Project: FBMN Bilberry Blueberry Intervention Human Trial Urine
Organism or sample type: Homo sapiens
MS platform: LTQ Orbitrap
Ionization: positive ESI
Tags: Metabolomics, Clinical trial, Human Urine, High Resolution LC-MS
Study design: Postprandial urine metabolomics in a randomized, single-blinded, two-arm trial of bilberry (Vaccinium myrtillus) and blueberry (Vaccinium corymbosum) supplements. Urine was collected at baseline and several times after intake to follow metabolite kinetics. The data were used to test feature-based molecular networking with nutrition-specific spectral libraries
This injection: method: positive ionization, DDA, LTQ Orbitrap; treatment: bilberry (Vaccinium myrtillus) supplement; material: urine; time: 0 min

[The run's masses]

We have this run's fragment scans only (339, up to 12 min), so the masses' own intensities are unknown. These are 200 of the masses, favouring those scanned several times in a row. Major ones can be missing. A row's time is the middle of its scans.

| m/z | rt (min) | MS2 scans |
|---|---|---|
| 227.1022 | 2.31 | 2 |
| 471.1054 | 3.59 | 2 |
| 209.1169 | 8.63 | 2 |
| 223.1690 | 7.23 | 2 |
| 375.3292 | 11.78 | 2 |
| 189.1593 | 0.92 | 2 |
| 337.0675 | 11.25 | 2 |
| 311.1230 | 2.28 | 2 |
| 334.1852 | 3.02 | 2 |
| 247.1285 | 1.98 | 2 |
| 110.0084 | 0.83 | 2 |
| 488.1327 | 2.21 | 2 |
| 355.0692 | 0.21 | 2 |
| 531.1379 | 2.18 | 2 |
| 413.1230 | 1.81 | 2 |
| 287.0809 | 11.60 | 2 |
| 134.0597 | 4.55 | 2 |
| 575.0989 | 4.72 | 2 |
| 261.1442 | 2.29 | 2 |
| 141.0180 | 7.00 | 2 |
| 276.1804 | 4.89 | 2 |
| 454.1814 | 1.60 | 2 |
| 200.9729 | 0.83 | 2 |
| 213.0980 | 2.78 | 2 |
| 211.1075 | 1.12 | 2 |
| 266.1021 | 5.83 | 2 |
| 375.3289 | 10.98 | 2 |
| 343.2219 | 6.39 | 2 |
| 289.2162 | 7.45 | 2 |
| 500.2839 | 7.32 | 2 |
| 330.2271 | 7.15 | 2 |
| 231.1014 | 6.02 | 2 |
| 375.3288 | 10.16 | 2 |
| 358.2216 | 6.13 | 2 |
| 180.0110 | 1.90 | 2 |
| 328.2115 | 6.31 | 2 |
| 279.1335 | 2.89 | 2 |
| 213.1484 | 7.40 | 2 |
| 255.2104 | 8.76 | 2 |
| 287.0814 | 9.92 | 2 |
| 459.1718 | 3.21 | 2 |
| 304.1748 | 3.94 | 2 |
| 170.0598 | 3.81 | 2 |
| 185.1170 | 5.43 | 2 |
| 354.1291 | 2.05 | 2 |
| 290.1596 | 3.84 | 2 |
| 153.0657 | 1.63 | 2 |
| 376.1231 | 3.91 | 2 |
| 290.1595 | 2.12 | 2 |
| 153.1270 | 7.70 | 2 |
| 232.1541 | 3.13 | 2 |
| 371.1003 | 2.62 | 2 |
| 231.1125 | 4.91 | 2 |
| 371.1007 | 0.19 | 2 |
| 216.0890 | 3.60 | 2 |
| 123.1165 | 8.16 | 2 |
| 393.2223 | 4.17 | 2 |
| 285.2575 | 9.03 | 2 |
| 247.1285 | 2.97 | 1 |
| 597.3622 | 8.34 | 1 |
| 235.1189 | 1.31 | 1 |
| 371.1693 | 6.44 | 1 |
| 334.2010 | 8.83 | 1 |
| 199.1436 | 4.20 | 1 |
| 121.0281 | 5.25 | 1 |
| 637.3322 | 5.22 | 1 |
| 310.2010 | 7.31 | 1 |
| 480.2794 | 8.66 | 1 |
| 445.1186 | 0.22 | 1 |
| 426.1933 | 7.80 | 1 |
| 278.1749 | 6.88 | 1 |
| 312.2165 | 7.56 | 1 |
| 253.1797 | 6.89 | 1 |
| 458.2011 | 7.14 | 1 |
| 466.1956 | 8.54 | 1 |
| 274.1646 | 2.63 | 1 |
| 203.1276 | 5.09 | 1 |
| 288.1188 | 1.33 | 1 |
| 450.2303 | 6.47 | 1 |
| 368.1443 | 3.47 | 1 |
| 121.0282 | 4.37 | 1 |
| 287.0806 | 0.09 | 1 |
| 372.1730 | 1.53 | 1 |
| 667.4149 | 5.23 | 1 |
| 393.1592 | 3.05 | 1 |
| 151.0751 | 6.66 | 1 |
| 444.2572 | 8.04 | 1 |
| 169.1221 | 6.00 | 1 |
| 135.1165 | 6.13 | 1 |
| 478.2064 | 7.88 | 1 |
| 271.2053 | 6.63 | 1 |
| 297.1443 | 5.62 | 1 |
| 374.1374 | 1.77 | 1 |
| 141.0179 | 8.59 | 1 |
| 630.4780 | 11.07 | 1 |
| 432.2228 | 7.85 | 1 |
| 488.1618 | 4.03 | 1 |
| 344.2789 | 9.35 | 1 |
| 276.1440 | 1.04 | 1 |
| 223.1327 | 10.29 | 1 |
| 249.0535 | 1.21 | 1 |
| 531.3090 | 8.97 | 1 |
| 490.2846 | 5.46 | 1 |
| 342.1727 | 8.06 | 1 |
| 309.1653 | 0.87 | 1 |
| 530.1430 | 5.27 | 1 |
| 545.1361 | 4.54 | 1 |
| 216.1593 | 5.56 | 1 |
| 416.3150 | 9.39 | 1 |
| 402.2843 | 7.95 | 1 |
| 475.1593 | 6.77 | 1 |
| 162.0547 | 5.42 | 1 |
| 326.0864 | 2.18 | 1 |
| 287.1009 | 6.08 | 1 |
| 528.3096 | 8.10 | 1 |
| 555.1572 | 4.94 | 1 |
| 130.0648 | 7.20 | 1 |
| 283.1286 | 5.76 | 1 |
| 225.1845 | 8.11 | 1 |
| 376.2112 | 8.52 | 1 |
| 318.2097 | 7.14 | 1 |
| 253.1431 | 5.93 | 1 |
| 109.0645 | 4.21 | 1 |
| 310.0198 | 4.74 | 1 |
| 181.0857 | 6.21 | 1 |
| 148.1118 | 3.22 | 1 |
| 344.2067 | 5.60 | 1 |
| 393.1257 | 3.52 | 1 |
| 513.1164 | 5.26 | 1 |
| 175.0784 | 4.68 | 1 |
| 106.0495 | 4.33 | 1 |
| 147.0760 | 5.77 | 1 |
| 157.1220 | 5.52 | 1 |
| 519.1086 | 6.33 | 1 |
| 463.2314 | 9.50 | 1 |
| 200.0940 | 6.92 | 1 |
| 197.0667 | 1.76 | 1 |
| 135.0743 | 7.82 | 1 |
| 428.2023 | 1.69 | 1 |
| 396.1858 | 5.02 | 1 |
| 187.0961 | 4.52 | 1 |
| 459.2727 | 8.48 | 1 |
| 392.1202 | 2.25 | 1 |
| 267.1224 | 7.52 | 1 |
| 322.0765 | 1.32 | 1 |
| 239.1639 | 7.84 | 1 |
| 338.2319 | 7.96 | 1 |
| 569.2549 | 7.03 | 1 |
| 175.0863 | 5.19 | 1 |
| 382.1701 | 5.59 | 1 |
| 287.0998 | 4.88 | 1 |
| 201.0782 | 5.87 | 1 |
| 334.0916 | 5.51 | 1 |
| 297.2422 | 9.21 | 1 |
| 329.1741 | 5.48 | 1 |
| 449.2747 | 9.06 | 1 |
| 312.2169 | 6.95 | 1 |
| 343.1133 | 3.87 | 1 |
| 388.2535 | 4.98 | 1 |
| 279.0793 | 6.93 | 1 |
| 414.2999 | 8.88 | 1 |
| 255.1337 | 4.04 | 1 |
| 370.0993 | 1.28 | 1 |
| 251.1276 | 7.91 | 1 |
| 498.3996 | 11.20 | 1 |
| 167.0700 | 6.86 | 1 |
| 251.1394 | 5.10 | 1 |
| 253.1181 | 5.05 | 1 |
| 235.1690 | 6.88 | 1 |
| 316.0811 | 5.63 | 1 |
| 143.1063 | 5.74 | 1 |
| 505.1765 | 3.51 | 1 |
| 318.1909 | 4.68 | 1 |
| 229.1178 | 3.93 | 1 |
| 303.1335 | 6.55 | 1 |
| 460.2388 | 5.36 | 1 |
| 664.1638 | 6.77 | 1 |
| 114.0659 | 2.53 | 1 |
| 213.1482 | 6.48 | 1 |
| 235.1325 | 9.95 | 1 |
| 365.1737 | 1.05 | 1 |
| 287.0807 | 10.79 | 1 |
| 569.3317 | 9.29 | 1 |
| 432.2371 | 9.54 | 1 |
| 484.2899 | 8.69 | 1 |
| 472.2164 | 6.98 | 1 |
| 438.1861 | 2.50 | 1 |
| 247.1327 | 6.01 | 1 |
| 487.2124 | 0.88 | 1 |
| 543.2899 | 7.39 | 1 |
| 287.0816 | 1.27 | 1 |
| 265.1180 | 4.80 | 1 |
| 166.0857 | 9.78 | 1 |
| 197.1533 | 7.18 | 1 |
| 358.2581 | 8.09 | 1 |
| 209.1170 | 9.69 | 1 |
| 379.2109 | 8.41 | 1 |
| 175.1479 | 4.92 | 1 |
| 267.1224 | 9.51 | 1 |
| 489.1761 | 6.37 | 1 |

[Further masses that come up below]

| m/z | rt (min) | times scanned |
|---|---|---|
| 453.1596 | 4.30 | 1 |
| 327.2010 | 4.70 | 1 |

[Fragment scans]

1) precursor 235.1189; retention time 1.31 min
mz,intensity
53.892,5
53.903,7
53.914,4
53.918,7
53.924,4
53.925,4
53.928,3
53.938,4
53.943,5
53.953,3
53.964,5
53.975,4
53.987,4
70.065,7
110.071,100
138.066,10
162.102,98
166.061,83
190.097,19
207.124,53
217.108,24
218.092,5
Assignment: Formula C11H14N4O2, ion [M+H]+. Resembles Cyclo(his-pro) (O=C1C(Cc2cnc[nH]2)NC(=O)C2CCCN12) but not peak for peak; possibly an isomer.
Peak assignments: 217.108 = C11H13N4O+ loss of H2O; 207.124 = C10H15N4O+ loss of CO; 190.097 = C10H12N3O+ loss of CH3NO; 166.061 = C7H8N3O2+ loss of C4H7N; 162.102 = C9H12N3+ loss of C2H3NO2; 138.066 = C6H8N3O+ loss of C5H7NO; 110.071 = C5H8N3+ loss of C6H7NO2; 70.065 = C4H8N+ loss of C7H7N3O2

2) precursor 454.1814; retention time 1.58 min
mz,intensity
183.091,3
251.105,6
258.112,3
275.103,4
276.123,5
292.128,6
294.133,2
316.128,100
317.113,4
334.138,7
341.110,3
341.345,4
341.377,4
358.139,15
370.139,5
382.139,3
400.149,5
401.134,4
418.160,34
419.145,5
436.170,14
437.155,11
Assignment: Likely formula C20H27N3O9 ([M+H]+, ion C20H28N3O9+). Confidence 0.73.
Peak assignments: 437.155 = C20H25N2O9+ loss of NH3; 436.170 = C20H26N3O8+ loss of H2O; 419.145 = C20H23N2O8+ loss of H2O + NH3; 418.160 = C20H24N3O7+ loss of 2 H2O; 400.149 = C20H22N3O6+ loss of 3 H2O; 370.139 = C19H20N3O5+; 358.139 = C18H20N3O5+; 334.138 = C16H20N3O5+ loss of C4H8O4; 316.128 = C16H18N3O4+ loss of C4H10O5; 292.128 = C14H18N3O4+ loss of C6H10O5; 276.123 = C15H18NO4+ loss of C5H10N2O5; 275.103 = C14H15N2O4+ loss of C6H13NO5; 251.105 = C17H15O2+

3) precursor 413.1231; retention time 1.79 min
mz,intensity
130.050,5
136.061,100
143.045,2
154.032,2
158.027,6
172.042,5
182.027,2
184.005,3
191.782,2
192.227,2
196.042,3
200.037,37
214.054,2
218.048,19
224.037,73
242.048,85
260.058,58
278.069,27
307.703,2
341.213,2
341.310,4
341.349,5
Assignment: Likely formula C15H20N6O6S ([M+H]+, ion C15H21N6O6S+). Confidence 0.98. Likely class: 5'-deoxyribonucleosides.
Ranked candidates for C15H20N6O6S [M+H]+: CC(=O)NC(CSCC1OC(n2cnc3c(N)ncnc32)C(O)C1O)C(=O)O (in silico) (19%); none of these (81%)
Peak assignments: 278.069 = C10H16NO6S+ loss of C5H5N5; 260.058 = C10H14NO5S+ loss of C5H7N5O; 242.048 = C10H12NO4S+ loss of C5H9N5O2; 224.037 = C10H10NO3S+ loss of C5H11N5O3; 218.048 = C8H12NO4S+ loss of C7H9N5O2; 200.037 = C8H10NO3S+; 172.042 = C7H10NO2S+; 158.027 = C6H8NO2S+; 136.061 = C5H6N5+; 130.050 = C5H8NO3+

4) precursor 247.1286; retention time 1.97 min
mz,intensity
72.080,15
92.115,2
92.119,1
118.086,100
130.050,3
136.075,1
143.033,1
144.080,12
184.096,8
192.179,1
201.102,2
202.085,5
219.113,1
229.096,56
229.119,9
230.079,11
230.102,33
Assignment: Likely formula C10H18N2O5 ([M+H]+, ion C10H19N2O5+). A better scan would help confirm this. Confidence 0.81.
Ranked candidates for C10H18N2O5 [M+H]+: gamma-glutamylvaline, CC(C)C(NC(=O)CCC(N)C(=O)O)C(=O)O (31%); 2-amino-5-[[(1S)-1-carboxybutyl]amino]-5-oxopentanoic acid, CCCC(NC(=O)CCC(N)C(=O)O)C(=O)O (14%); none of these (55%)
Peak assignments: 230.102 = C10H16NO5+ loss of NH3; 184.096 = C9H14NO3+ loss of CH5NO2; 118.086 = C5H12NO2+ loss of C5H7NO3; 72.080 = C4H10N+ loss of C6H9NO5

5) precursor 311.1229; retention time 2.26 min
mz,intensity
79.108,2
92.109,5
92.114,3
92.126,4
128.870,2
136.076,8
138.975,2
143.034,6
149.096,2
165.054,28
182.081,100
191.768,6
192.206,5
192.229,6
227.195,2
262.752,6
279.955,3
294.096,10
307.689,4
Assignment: [M+H]+ of C14H18N2O6: Glutamyltyrosine, NC(CCC(=O)NC(Cc1ccc(O)cc1)C(=O)O)C(=O)O. Confidence 0.96.
Ranked candidates for C14H18N2O6 [M+H]+: Glutamyltyrosine, NC(CCC(=O)NC(Cc1ccc(O)cc1)C(=O)O)C(=O)O (96%); none of these (4%)
Peak assignments: 294.096 = C14H16NO6+ loss of NH3; 182.081 = C9H12NO3+ loss of C5H7NO3; 165.054 = C9H9O3+ loss of C5H10N2O3; 143.034 = C6H7O4+ loss of C8H12N2O2; 136.076 = C8H10NO+ tyrosine immonium

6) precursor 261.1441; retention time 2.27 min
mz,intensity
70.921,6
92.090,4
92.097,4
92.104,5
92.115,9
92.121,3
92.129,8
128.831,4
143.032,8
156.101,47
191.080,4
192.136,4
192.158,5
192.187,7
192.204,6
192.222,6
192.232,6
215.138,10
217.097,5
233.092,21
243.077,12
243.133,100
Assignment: Likely formula C11H20N2O5 ([M+H]+, ion C11H21N2O5+). A better scan would help confirm this. Confidence 0.74.
Peak assignments: 243.133 = C11H19N2O4+ loss of H2O; 215.138 = C10H19N2O3+ loss of CH2O2; 156.101 = C8H14NO2+ loss of C3H7NO3

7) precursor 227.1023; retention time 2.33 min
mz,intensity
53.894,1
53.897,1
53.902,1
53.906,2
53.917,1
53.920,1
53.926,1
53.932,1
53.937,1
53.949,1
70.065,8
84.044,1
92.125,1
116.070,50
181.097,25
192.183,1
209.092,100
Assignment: Likely formula C10H14N2O4 ([M+H]+, ion C10H15N2O4+). Confidence 1.00. Likely class: Carboxylic acids and derivatives.
Peak assignments: 209.092 = C10H13N2O3+ loss of H2O; 181.097 = C9H13N2O2+ loss of CH2O2; 116.070 = C5H10NO2+ loss of C5H5NO2; 70.065 = C4H8N+ loss of C6H7NO4

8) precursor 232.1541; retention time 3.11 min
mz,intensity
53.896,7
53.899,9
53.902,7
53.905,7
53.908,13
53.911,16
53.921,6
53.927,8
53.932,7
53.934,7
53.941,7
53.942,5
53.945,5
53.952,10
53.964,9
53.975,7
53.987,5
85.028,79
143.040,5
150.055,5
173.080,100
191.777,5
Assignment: Lipid: CAR 4:0 (C11H21NO4, [M+H]+).
Peak assignments: 173.080 = C8H13O4+ loss of C3H9N; 85.028 = C4H5O2+ loss of C7H17NO2

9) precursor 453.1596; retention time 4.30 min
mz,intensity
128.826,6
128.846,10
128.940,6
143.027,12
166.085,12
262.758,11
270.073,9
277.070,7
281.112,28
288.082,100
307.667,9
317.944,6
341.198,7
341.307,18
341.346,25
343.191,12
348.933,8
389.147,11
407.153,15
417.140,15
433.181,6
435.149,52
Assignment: [M+H]+ of C22H29ClN2O4S; best candidate, uncertain: O=C(O)CCC(CCCCNS(=O)(=O)c1ccc(Cl)cc1)CCCc1cccnc1. A better scan would help confirm this. Confidence 0.58.
Ranked candidates for C22H29ClN2O4S [M+H]+: O=C(O)CCC(CCCCNS(=O)(=O)c1ccc(Cl)cc1)CCCc1cccnc1 (58%); none of these (42%)
Peak assignments: 435.149 = C22H28ClN2O3S+ loss of H2O; 417.140 = C22H26ClN2O2S+ loss of 2 H2O; 407.153 = C21H28ClN2O2S+ loss of CH2O2; 288.082 = C13H19ClNO2S+ loss of C9H11NO2; 281.112 = C16H22ClS+ loss of C6H8N2O4; 166.085 = C9H12NO2+; 143.027 = C5H7N2OS+; 128.940 = CH2ClO3S+

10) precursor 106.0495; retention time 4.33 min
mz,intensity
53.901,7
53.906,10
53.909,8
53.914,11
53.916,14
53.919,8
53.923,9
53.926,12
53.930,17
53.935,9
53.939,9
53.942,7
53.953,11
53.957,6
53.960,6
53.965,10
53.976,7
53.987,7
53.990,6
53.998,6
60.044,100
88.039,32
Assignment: [M+H]+ of C3H7NO3; best candidate, uncertain: SERINE, NC(CO)C(=O)O. Confidence 0.57.
Ranked candidates for C3H7NO3 [M+H]+: SERINE, NC(CO)C(=O)O (57%); none of these (43%)
Peak assignments: 88.039 = C3H6NO2+ loss of H2O; 60.044 = C2H6NO+ loss of CH2O2; 53.998 = C2NO+

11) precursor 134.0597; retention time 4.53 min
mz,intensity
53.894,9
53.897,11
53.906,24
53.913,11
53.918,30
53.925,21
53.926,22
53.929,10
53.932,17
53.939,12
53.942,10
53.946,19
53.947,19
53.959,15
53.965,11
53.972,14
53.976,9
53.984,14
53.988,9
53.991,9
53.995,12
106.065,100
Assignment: Likely formula C8H7NO ([M+H]+, ion C8H8NO+). Some main peaks are unassigned, so the spectrum may be mixed.

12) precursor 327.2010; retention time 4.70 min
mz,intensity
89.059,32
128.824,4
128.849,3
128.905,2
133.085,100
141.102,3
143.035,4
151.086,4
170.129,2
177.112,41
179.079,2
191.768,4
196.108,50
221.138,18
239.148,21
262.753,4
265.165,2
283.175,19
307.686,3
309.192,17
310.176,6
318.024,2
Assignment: Likely heptaethylene glycol, OCCOCCOCCOCCOCCOCCOCCO (C14H30O8, [M+H]+). Confidence 0.90.
Ranked candidates for C14H30O8 [M+H]+: heptaethylene glycol, OCCOCCOCCOCCOCCOCCOCCO (90%); none of these (10%)
Peak assignments: 283.175 = C12H27O7+ loss of C2H4O; 239.148 = C10H23O6+ loss of C4H8O2; 221.138 = C10H21O5+ loss of C4H10O3; 177.112 = C8H17O4+ loss of C6H14O4; 133.085 = C6H13O3+ loss of C8H18O5; 89.059 = C4H9O2+

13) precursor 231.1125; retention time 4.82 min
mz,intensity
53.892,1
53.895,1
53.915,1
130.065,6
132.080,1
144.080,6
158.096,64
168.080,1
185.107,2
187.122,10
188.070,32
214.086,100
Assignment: Putatively Tetrahydroharman-3-carboxylic acid (C13H14N2O2, [M+H]+): C1(C(=O)O)Cc2c([nH]c3ccccc23)C(C)N1 No standard was run, so an isomer is possible.
Peak assignments: 214.086 = C13H12NO2+ loss of NH3; 188.070 = C11H10NO2+ loss of C2H5N; 187.122 = C12H15N2+ loss of CO2; 185.107 = C12H13N2+ loss of CH2O2; 168.080 = C12H10N+ loss of CH5NO2; 158.096 = C11H12N+ loss of C2H3NO2; 144.080 = C10H10N+ loss of C3H5NO2; 132.080 = C9H10N+ loss of C4H5NO2; 130.065 = C9H8N+ indolylmethyl (quinolinium)

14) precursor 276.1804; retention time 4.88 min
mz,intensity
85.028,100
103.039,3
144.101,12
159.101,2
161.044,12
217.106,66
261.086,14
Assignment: [M+H]+ of CAR 6:0;O, C13H25NO5 (rule-based lipid annotation).
Peak assignments: 217.106 = C10H17O5+ loss of C3H9N; 161.044 = C6H9O5+ loss of C7H17N; 144.101 = C7H14NO2+ loss of C6H12O3; 85.028 = C4H5O2+ loss of C9H21NO3

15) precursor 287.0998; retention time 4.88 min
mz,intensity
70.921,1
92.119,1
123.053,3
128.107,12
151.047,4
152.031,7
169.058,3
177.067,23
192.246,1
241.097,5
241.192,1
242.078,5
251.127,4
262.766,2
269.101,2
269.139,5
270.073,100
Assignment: Tentatively Phenylacetylglutamine, NC(=O)CCC(NC(=O)Cc1ccccc1)C(=O)O or a related isomer (C13H16N2O4, [M+Na]+). Confidence 0.65.
Ranked candidates for C13H16N2O4 [M+Na]+: Phenylacetylglutamine, NC(=O)CCC(NC(=O)Cc1ccccc1)C(=O)O (43%); none of these (57%)
Peak assignments: 270.073 = C13H13NNaO4+ loss of NH3; 242.078 = C12H13NNaO3+ loss of CH3NO; 152.031 = C5H7NNaO3+ loss of C8H9NO; 128.107 = C7H14NO+ loss of C6H2NNaO3

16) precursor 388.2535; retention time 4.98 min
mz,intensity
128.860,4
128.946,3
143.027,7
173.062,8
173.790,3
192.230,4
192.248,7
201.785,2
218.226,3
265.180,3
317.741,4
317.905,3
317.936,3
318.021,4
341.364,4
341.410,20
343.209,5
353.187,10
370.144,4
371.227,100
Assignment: Likely Octaethylene glycol, OCCOCCOCCOCCOCCOCCOCCOCCO (C16H34O9, [M+NH4]+). Confidence 0.81.
Ranked candidates for C16H34O9 [M+NH4]+: Octaethylene glycol, OCCOCCOCCOCCOCCOCCOCCOCCO (81%); none of these (19%)
Peak assignments: 371.227 = C16H35O9+ loss of NH3

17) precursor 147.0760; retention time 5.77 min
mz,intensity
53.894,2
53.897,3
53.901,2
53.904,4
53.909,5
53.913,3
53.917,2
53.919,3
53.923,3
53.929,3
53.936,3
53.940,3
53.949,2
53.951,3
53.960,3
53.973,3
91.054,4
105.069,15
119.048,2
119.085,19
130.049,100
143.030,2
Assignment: Tentatively Glutamine, NC(=O)CCC(N)C(=O)O or a related isomer (C5H10N2O3, [M+H]+). Confidence 0.69.
Ranked candidates for C5H10N2O3 [M+H]+: Glutamine, NC(=O)CCC(N)C(=O)O (21%); none of these (79%)
Peak assignments: 130.049 = C5H8NO3+ loss of NH3

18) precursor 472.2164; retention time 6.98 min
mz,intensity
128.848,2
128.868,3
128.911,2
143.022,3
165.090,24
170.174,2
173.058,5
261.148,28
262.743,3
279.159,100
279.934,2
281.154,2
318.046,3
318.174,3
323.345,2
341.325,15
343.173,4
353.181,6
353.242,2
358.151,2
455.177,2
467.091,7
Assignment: Tentatively alpha-CEHC glucuronide, Cc1c(C)c2c(c(C)c1OC1OC(C(=O)O)C(O)C(O)C1O)CCC(C)(CCC(=O)O)O2 or a related isomer (C22H30O10, [M+NH4]+). Confidence 0.56.
Peak assignments: 279.159 = C16H23O4+ loss of C6H11NO6; 261.148 = C16H21O3+; 165.090 = C10H13O2+

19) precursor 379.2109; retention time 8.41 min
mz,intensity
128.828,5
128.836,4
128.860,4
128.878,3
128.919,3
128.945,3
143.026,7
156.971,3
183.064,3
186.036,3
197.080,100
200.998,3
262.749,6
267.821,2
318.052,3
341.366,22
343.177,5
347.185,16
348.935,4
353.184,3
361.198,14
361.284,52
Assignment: Likely CCCCCCCCCC(=CC1=C(C)C(=O)C(OC)=C(OC)C1=O)C(=O)O (C21H30O6, [M+H]+). Confidence 0.84.
Ranked candidates for C21H30O6 [M+H]+: CCCCCCCCCC(=CC1=C(C)C(=O)C(OC)=C(OC)C1=O)C(=O)O (84%); none of these (16%)
Peak assignments: 347.185 = C20H27O5+ loss of CH4O; 197.080 = C10H13O4+ loss of C11H18O2

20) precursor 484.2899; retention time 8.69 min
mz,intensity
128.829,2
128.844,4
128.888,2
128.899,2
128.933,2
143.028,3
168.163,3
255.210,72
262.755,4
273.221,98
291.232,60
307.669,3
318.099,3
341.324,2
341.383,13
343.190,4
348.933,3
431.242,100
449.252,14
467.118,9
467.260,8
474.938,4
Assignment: Tentatively Androsterone glucuronide, CC12CCC3C(CCC4CC(OC5OC(C(=O)O)C(O)C(O)C5O)CCC43C)C1CCC2=O or a related isomer (C25H38O8, [M+NH4]+). Confidence 0.55.
Peak assignments: 449.252 = C25H37O7+ loss of H2O + NH3; 431.242 = C25H35O6+ loss of 2 H2O + NH3; 291.232 = C19H31O2+ loss of C6H11NO6; 273.221 = C19H29O+; 255.210 = C19H27+

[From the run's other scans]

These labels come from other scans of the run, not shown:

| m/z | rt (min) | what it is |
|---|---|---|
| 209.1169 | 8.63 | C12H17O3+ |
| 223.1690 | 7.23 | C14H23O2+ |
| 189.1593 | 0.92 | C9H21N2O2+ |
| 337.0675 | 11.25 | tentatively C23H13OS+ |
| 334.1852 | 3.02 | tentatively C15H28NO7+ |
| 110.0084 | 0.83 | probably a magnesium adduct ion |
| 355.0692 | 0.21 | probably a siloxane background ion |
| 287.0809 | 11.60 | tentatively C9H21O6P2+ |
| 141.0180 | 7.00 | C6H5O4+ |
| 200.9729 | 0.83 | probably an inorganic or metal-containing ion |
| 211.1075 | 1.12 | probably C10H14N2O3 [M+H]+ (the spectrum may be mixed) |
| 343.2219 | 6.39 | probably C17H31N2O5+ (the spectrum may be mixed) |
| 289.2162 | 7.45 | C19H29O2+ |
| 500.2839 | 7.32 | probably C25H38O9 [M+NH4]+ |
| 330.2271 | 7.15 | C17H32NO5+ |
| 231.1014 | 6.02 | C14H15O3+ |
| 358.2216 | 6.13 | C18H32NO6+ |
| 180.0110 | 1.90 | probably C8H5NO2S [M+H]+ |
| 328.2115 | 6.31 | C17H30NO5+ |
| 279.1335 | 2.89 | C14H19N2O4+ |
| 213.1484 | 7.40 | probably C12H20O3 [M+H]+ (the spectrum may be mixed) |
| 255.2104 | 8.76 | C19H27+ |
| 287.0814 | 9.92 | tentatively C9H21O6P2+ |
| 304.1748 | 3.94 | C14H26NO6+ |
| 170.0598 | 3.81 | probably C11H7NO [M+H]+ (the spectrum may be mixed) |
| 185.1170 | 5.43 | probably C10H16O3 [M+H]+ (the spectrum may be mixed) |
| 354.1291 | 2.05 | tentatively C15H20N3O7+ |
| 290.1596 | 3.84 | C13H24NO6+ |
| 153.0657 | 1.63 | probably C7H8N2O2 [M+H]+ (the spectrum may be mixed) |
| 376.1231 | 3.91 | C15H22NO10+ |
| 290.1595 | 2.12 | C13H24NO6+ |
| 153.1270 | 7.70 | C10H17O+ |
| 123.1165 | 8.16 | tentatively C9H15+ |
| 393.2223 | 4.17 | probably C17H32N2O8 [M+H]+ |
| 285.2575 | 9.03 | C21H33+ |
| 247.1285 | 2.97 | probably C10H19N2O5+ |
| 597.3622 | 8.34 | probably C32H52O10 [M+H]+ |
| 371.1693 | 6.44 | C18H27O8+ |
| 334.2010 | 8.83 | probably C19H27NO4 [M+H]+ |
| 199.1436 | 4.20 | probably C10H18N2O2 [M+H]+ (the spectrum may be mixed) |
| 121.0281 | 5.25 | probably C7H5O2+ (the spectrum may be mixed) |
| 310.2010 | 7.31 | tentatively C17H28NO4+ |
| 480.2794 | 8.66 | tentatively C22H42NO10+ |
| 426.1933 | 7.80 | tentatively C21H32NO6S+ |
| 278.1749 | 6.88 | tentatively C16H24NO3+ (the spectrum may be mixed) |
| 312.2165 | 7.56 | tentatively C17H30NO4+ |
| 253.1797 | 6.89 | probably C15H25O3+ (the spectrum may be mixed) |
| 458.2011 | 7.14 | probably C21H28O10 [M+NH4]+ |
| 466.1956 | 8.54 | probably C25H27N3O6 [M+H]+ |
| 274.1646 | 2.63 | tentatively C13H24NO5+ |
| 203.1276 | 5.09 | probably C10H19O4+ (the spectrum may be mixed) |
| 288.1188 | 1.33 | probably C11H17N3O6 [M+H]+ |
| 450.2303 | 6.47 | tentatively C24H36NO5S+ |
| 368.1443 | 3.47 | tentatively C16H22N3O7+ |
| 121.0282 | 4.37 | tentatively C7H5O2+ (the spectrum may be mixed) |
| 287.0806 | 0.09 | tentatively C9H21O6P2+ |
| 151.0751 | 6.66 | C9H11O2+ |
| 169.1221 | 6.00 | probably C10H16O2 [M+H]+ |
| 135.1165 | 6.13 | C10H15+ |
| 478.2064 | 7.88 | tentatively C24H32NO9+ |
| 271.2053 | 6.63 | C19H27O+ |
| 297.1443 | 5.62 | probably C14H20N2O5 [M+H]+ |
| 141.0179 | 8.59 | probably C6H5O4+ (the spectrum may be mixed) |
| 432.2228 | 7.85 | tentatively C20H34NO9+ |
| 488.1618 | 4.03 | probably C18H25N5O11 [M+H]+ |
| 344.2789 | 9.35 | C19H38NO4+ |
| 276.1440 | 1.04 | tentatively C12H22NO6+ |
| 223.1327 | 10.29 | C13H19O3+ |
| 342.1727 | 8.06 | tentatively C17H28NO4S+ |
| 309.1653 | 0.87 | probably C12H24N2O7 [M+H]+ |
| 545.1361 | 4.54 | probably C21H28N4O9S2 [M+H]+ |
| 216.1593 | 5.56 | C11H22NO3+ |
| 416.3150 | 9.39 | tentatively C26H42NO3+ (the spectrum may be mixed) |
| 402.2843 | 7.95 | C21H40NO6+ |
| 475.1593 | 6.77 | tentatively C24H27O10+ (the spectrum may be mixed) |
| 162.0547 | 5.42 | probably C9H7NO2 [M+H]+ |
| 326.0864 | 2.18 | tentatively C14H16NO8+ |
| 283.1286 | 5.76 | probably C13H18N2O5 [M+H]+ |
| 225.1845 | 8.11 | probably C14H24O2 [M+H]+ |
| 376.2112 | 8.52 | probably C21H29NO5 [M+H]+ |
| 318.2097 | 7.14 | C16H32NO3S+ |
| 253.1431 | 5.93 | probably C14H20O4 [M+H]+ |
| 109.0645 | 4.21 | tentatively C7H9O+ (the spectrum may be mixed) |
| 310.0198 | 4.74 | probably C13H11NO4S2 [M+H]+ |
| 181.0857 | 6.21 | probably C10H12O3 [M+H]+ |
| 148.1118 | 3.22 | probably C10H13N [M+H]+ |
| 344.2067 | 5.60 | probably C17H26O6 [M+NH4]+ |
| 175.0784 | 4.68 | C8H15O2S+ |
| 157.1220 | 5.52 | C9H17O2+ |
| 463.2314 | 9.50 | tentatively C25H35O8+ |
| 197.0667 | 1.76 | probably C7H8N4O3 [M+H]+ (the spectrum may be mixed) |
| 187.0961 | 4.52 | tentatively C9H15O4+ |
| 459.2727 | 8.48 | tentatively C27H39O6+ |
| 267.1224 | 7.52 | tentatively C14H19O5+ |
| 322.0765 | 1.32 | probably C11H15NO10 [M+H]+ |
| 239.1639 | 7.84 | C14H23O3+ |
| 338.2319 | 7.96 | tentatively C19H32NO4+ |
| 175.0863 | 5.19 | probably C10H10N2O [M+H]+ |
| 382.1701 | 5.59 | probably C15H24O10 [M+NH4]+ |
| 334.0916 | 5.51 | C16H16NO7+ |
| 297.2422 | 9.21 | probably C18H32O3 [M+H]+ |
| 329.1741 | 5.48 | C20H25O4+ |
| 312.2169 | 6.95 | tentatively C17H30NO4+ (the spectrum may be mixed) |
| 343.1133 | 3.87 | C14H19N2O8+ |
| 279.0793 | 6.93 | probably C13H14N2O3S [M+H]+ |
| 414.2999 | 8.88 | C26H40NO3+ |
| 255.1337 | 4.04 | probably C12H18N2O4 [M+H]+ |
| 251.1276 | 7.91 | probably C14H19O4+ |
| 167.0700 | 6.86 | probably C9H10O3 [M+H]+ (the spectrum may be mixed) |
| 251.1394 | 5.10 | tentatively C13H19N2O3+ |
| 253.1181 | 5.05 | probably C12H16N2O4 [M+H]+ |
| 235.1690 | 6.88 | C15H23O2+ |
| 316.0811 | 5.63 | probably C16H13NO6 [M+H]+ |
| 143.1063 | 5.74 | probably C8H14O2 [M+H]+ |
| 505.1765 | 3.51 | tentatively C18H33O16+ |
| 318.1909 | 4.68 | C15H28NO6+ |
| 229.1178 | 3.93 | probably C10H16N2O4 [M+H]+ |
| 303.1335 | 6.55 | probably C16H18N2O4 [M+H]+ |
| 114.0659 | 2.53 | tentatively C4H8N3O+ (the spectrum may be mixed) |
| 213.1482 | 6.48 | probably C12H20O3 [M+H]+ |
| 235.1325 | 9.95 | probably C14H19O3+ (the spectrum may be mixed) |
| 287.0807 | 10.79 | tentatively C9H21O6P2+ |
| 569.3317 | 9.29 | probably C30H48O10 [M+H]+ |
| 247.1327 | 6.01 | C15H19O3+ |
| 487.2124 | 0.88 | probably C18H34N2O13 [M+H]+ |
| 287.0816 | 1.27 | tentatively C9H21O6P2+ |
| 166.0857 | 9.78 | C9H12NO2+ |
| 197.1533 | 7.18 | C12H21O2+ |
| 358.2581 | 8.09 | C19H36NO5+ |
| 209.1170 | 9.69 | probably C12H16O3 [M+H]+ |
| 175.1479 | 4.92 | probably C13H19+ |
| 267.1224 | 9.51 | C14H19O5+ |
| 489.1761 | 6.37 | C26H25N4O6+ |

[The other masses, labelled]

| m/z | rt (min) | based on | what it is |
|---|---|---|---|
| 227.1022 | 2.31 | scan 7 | probably C10H14N2O4 [M+H]+ |
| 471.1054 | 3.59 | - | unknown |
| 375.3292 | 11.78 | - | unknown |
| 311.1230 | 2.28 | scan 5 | Glutamyltyrosine, C14H18N2O6 [M+H]+ |
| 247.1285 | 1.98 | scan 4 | probably C10H18N2O5 [M+H]+ |
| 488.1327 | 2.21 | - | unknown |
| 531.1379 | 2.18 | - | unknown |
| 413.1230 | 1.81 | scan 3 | probably C15H20N6O6S [M+H]+ |
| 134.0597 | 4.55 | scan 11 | probably C8H7NO [M+H]+ (the spectrum may be mixed) |
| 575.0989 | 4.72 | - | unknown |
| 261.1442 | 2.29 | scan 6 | probably C11H20N2O5 [M+H]+ |
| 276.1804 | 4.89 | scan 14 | CAR 6:0;O, C13H25NO5 [M+H]+ |
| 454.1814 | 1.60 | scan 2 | probably C20H27N3O9 [M+H]+ |
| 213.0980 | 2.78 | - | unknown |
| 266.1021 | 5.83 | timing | probably [M+H-NH3]+ of the molecule that gives 283.1286 (C13H18N2O5) |
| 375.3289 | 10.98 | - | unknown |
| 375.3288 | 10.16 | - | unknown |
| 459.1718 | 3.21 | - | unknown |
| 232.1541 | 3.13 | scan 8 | CAR 4:0, C11H21NO4 [M+H]+ |
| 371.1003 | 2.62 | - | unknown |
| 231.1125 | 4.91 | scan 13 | putatively Tetrahydroharman-3-carboxylic acid, C13H14N2O2 [M+H]+ |
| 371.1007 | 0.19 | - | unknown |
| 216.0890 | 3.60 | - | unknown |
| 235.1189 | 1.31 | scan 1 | tentatively Cyclo(his-pro) or an isomer, C11H14N4O2 [M+H]+ |
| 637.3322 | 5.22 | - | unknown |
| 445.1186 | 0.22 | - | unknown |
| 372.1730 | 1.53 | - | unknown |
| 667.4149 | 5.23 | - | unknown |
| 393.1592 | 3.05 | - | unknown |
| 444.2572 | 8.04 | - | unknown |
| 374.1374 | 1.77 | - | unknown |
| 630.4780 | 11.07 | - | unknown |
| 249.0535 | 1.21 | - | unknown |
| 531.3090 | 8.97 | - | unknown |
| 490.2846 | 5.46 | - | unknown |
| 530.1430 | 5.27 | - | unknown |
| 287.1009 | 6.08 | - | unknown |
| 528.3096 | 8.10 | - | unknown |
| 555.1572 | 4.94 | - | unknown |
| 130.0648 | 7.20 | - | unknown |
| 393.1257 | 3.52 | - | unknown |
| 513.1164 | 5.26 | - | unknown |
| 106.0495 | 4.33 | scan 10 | tentatively SERINE, C3H7NO3 [M+H]+ |
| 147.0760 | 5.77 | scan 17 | tentatively Glutamine or an isomer, C5H10N2O3 [M+H]+ |
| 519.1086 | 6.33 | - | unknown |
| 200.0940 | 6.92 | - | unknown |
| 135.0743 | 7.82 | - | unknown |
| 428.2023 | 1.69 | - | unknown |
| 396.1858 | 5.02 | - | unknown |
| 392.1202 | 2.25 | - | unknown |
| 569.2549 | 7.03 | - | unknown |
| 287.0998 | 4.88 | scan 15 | tentatively Phenylacetylglutamine or an isomer, C13H16N2O4 [M+Na]+ |
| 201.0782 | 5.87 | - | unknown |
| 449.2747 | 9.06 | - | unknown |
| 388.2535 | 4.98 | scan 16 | likely Octaethylene glycol, C16H34O9 [M+NH4]+, usually a lab contaminant |
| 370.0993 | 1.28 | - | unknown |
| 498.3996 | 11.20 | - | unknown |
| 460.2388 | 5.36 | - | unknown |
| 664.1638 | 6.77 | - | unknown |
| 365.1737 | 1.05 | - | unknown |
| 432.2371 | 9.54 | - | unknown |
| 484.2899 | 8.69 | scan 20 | tentatively Androsterone glucuronide or an isomer, C25H38O8 [M+NH4]+ |
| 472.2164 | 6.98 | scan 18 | tentatively alpha-CEHC glucuronide or an isomer, C22H30O10 [M+NH4]+ |
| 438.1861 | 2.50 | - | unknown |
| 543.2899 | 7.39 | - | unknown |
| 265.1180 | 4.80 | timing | probably [M+H]+ of the molecule that gives 287.0998 (tentatively Phenylacetylglutamine or an isomer) |
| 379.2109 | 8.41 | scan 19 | likely CCCCCCCCCC(=CC1=C(C)C(=O)C(OC)=C(OC)C1=O)C(=O)O, C21H30O6 [M+H]+ |
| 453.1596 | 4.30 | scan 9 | tentatively O=C(O)CCC(CCCCNS(=O)(=O)c1ccc(Cl)cc1)CCCc1cccnc1, C22H29ClN2O4S [M+H]+ |
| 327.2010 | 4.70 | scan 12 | likely heptaethylene glycol, C14H30O8 [M+H]+, usually a lab contaminant |

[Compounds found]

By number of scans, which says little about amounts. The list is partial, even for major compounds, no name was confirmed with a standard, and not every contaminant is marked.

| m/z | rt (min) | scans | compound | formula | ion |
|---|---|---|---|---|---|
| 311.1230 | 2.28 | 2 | Glutamyltyrosine | C14H18N2O6 | [M+H]+ |
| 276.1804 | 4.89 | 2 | CAR 6:0;O | C13H25NO5 | [M+H]+ |
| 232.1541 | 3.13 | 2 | CAR 4:0 | C11H21NO4 | [M+H]+ |
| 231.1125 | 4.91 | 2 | putatively Tetrahydroharman-3-carboxylic acid | C13H14N2O2 | [M+H]+ |
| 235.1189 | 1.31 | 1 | tentatively Cyclo(his-pro) or an isomer | C11H14N4O2 | [M+H]+ |
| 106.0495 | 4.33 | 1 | tentatively SERINE | C3H7NO3 | [M+H]+ |
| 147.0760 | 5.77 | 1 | tentatively Glutamine or an isomer | C5H10N2O3 | [M+H]+ |
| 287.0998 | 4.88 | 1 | tentatively Phenylacetylglutamine or an isomer | C13H16N2O4 | [M+Na]+ |
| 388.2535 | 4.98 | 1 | likely Octaethylene glycol, usually a lab contaminant | C16H34O9 | [M+NH4]+ |
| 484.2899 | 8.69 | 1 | tentatively Androsterone glucuronide or an isomer | C25H38O8 | [M+NH4]+ |
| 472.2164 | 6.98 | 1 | tentatively alpha-CEHC glucuronide or an isomer | C22H30O10 | [M+NH4]+ |
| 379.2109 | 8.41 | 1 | likely CCCCCCCCCC(=CC1=C(C)C(=O)C(OC)=C(OC)C1=O)C(=O)O | C21H30O6 | [M+H]+ |
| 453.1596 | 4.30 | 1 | tentatively O=C(O)CCC(CCCCNS(=O)(=O)c1ccc(Cl)cc1)CCCc1cccnc1 | C22H29ClN2O4S | [M+H]+ |
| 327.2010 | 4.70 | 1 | likely heptaethylene glycol, usually a lab contaminant | C14H30O8 | [M+H]+ |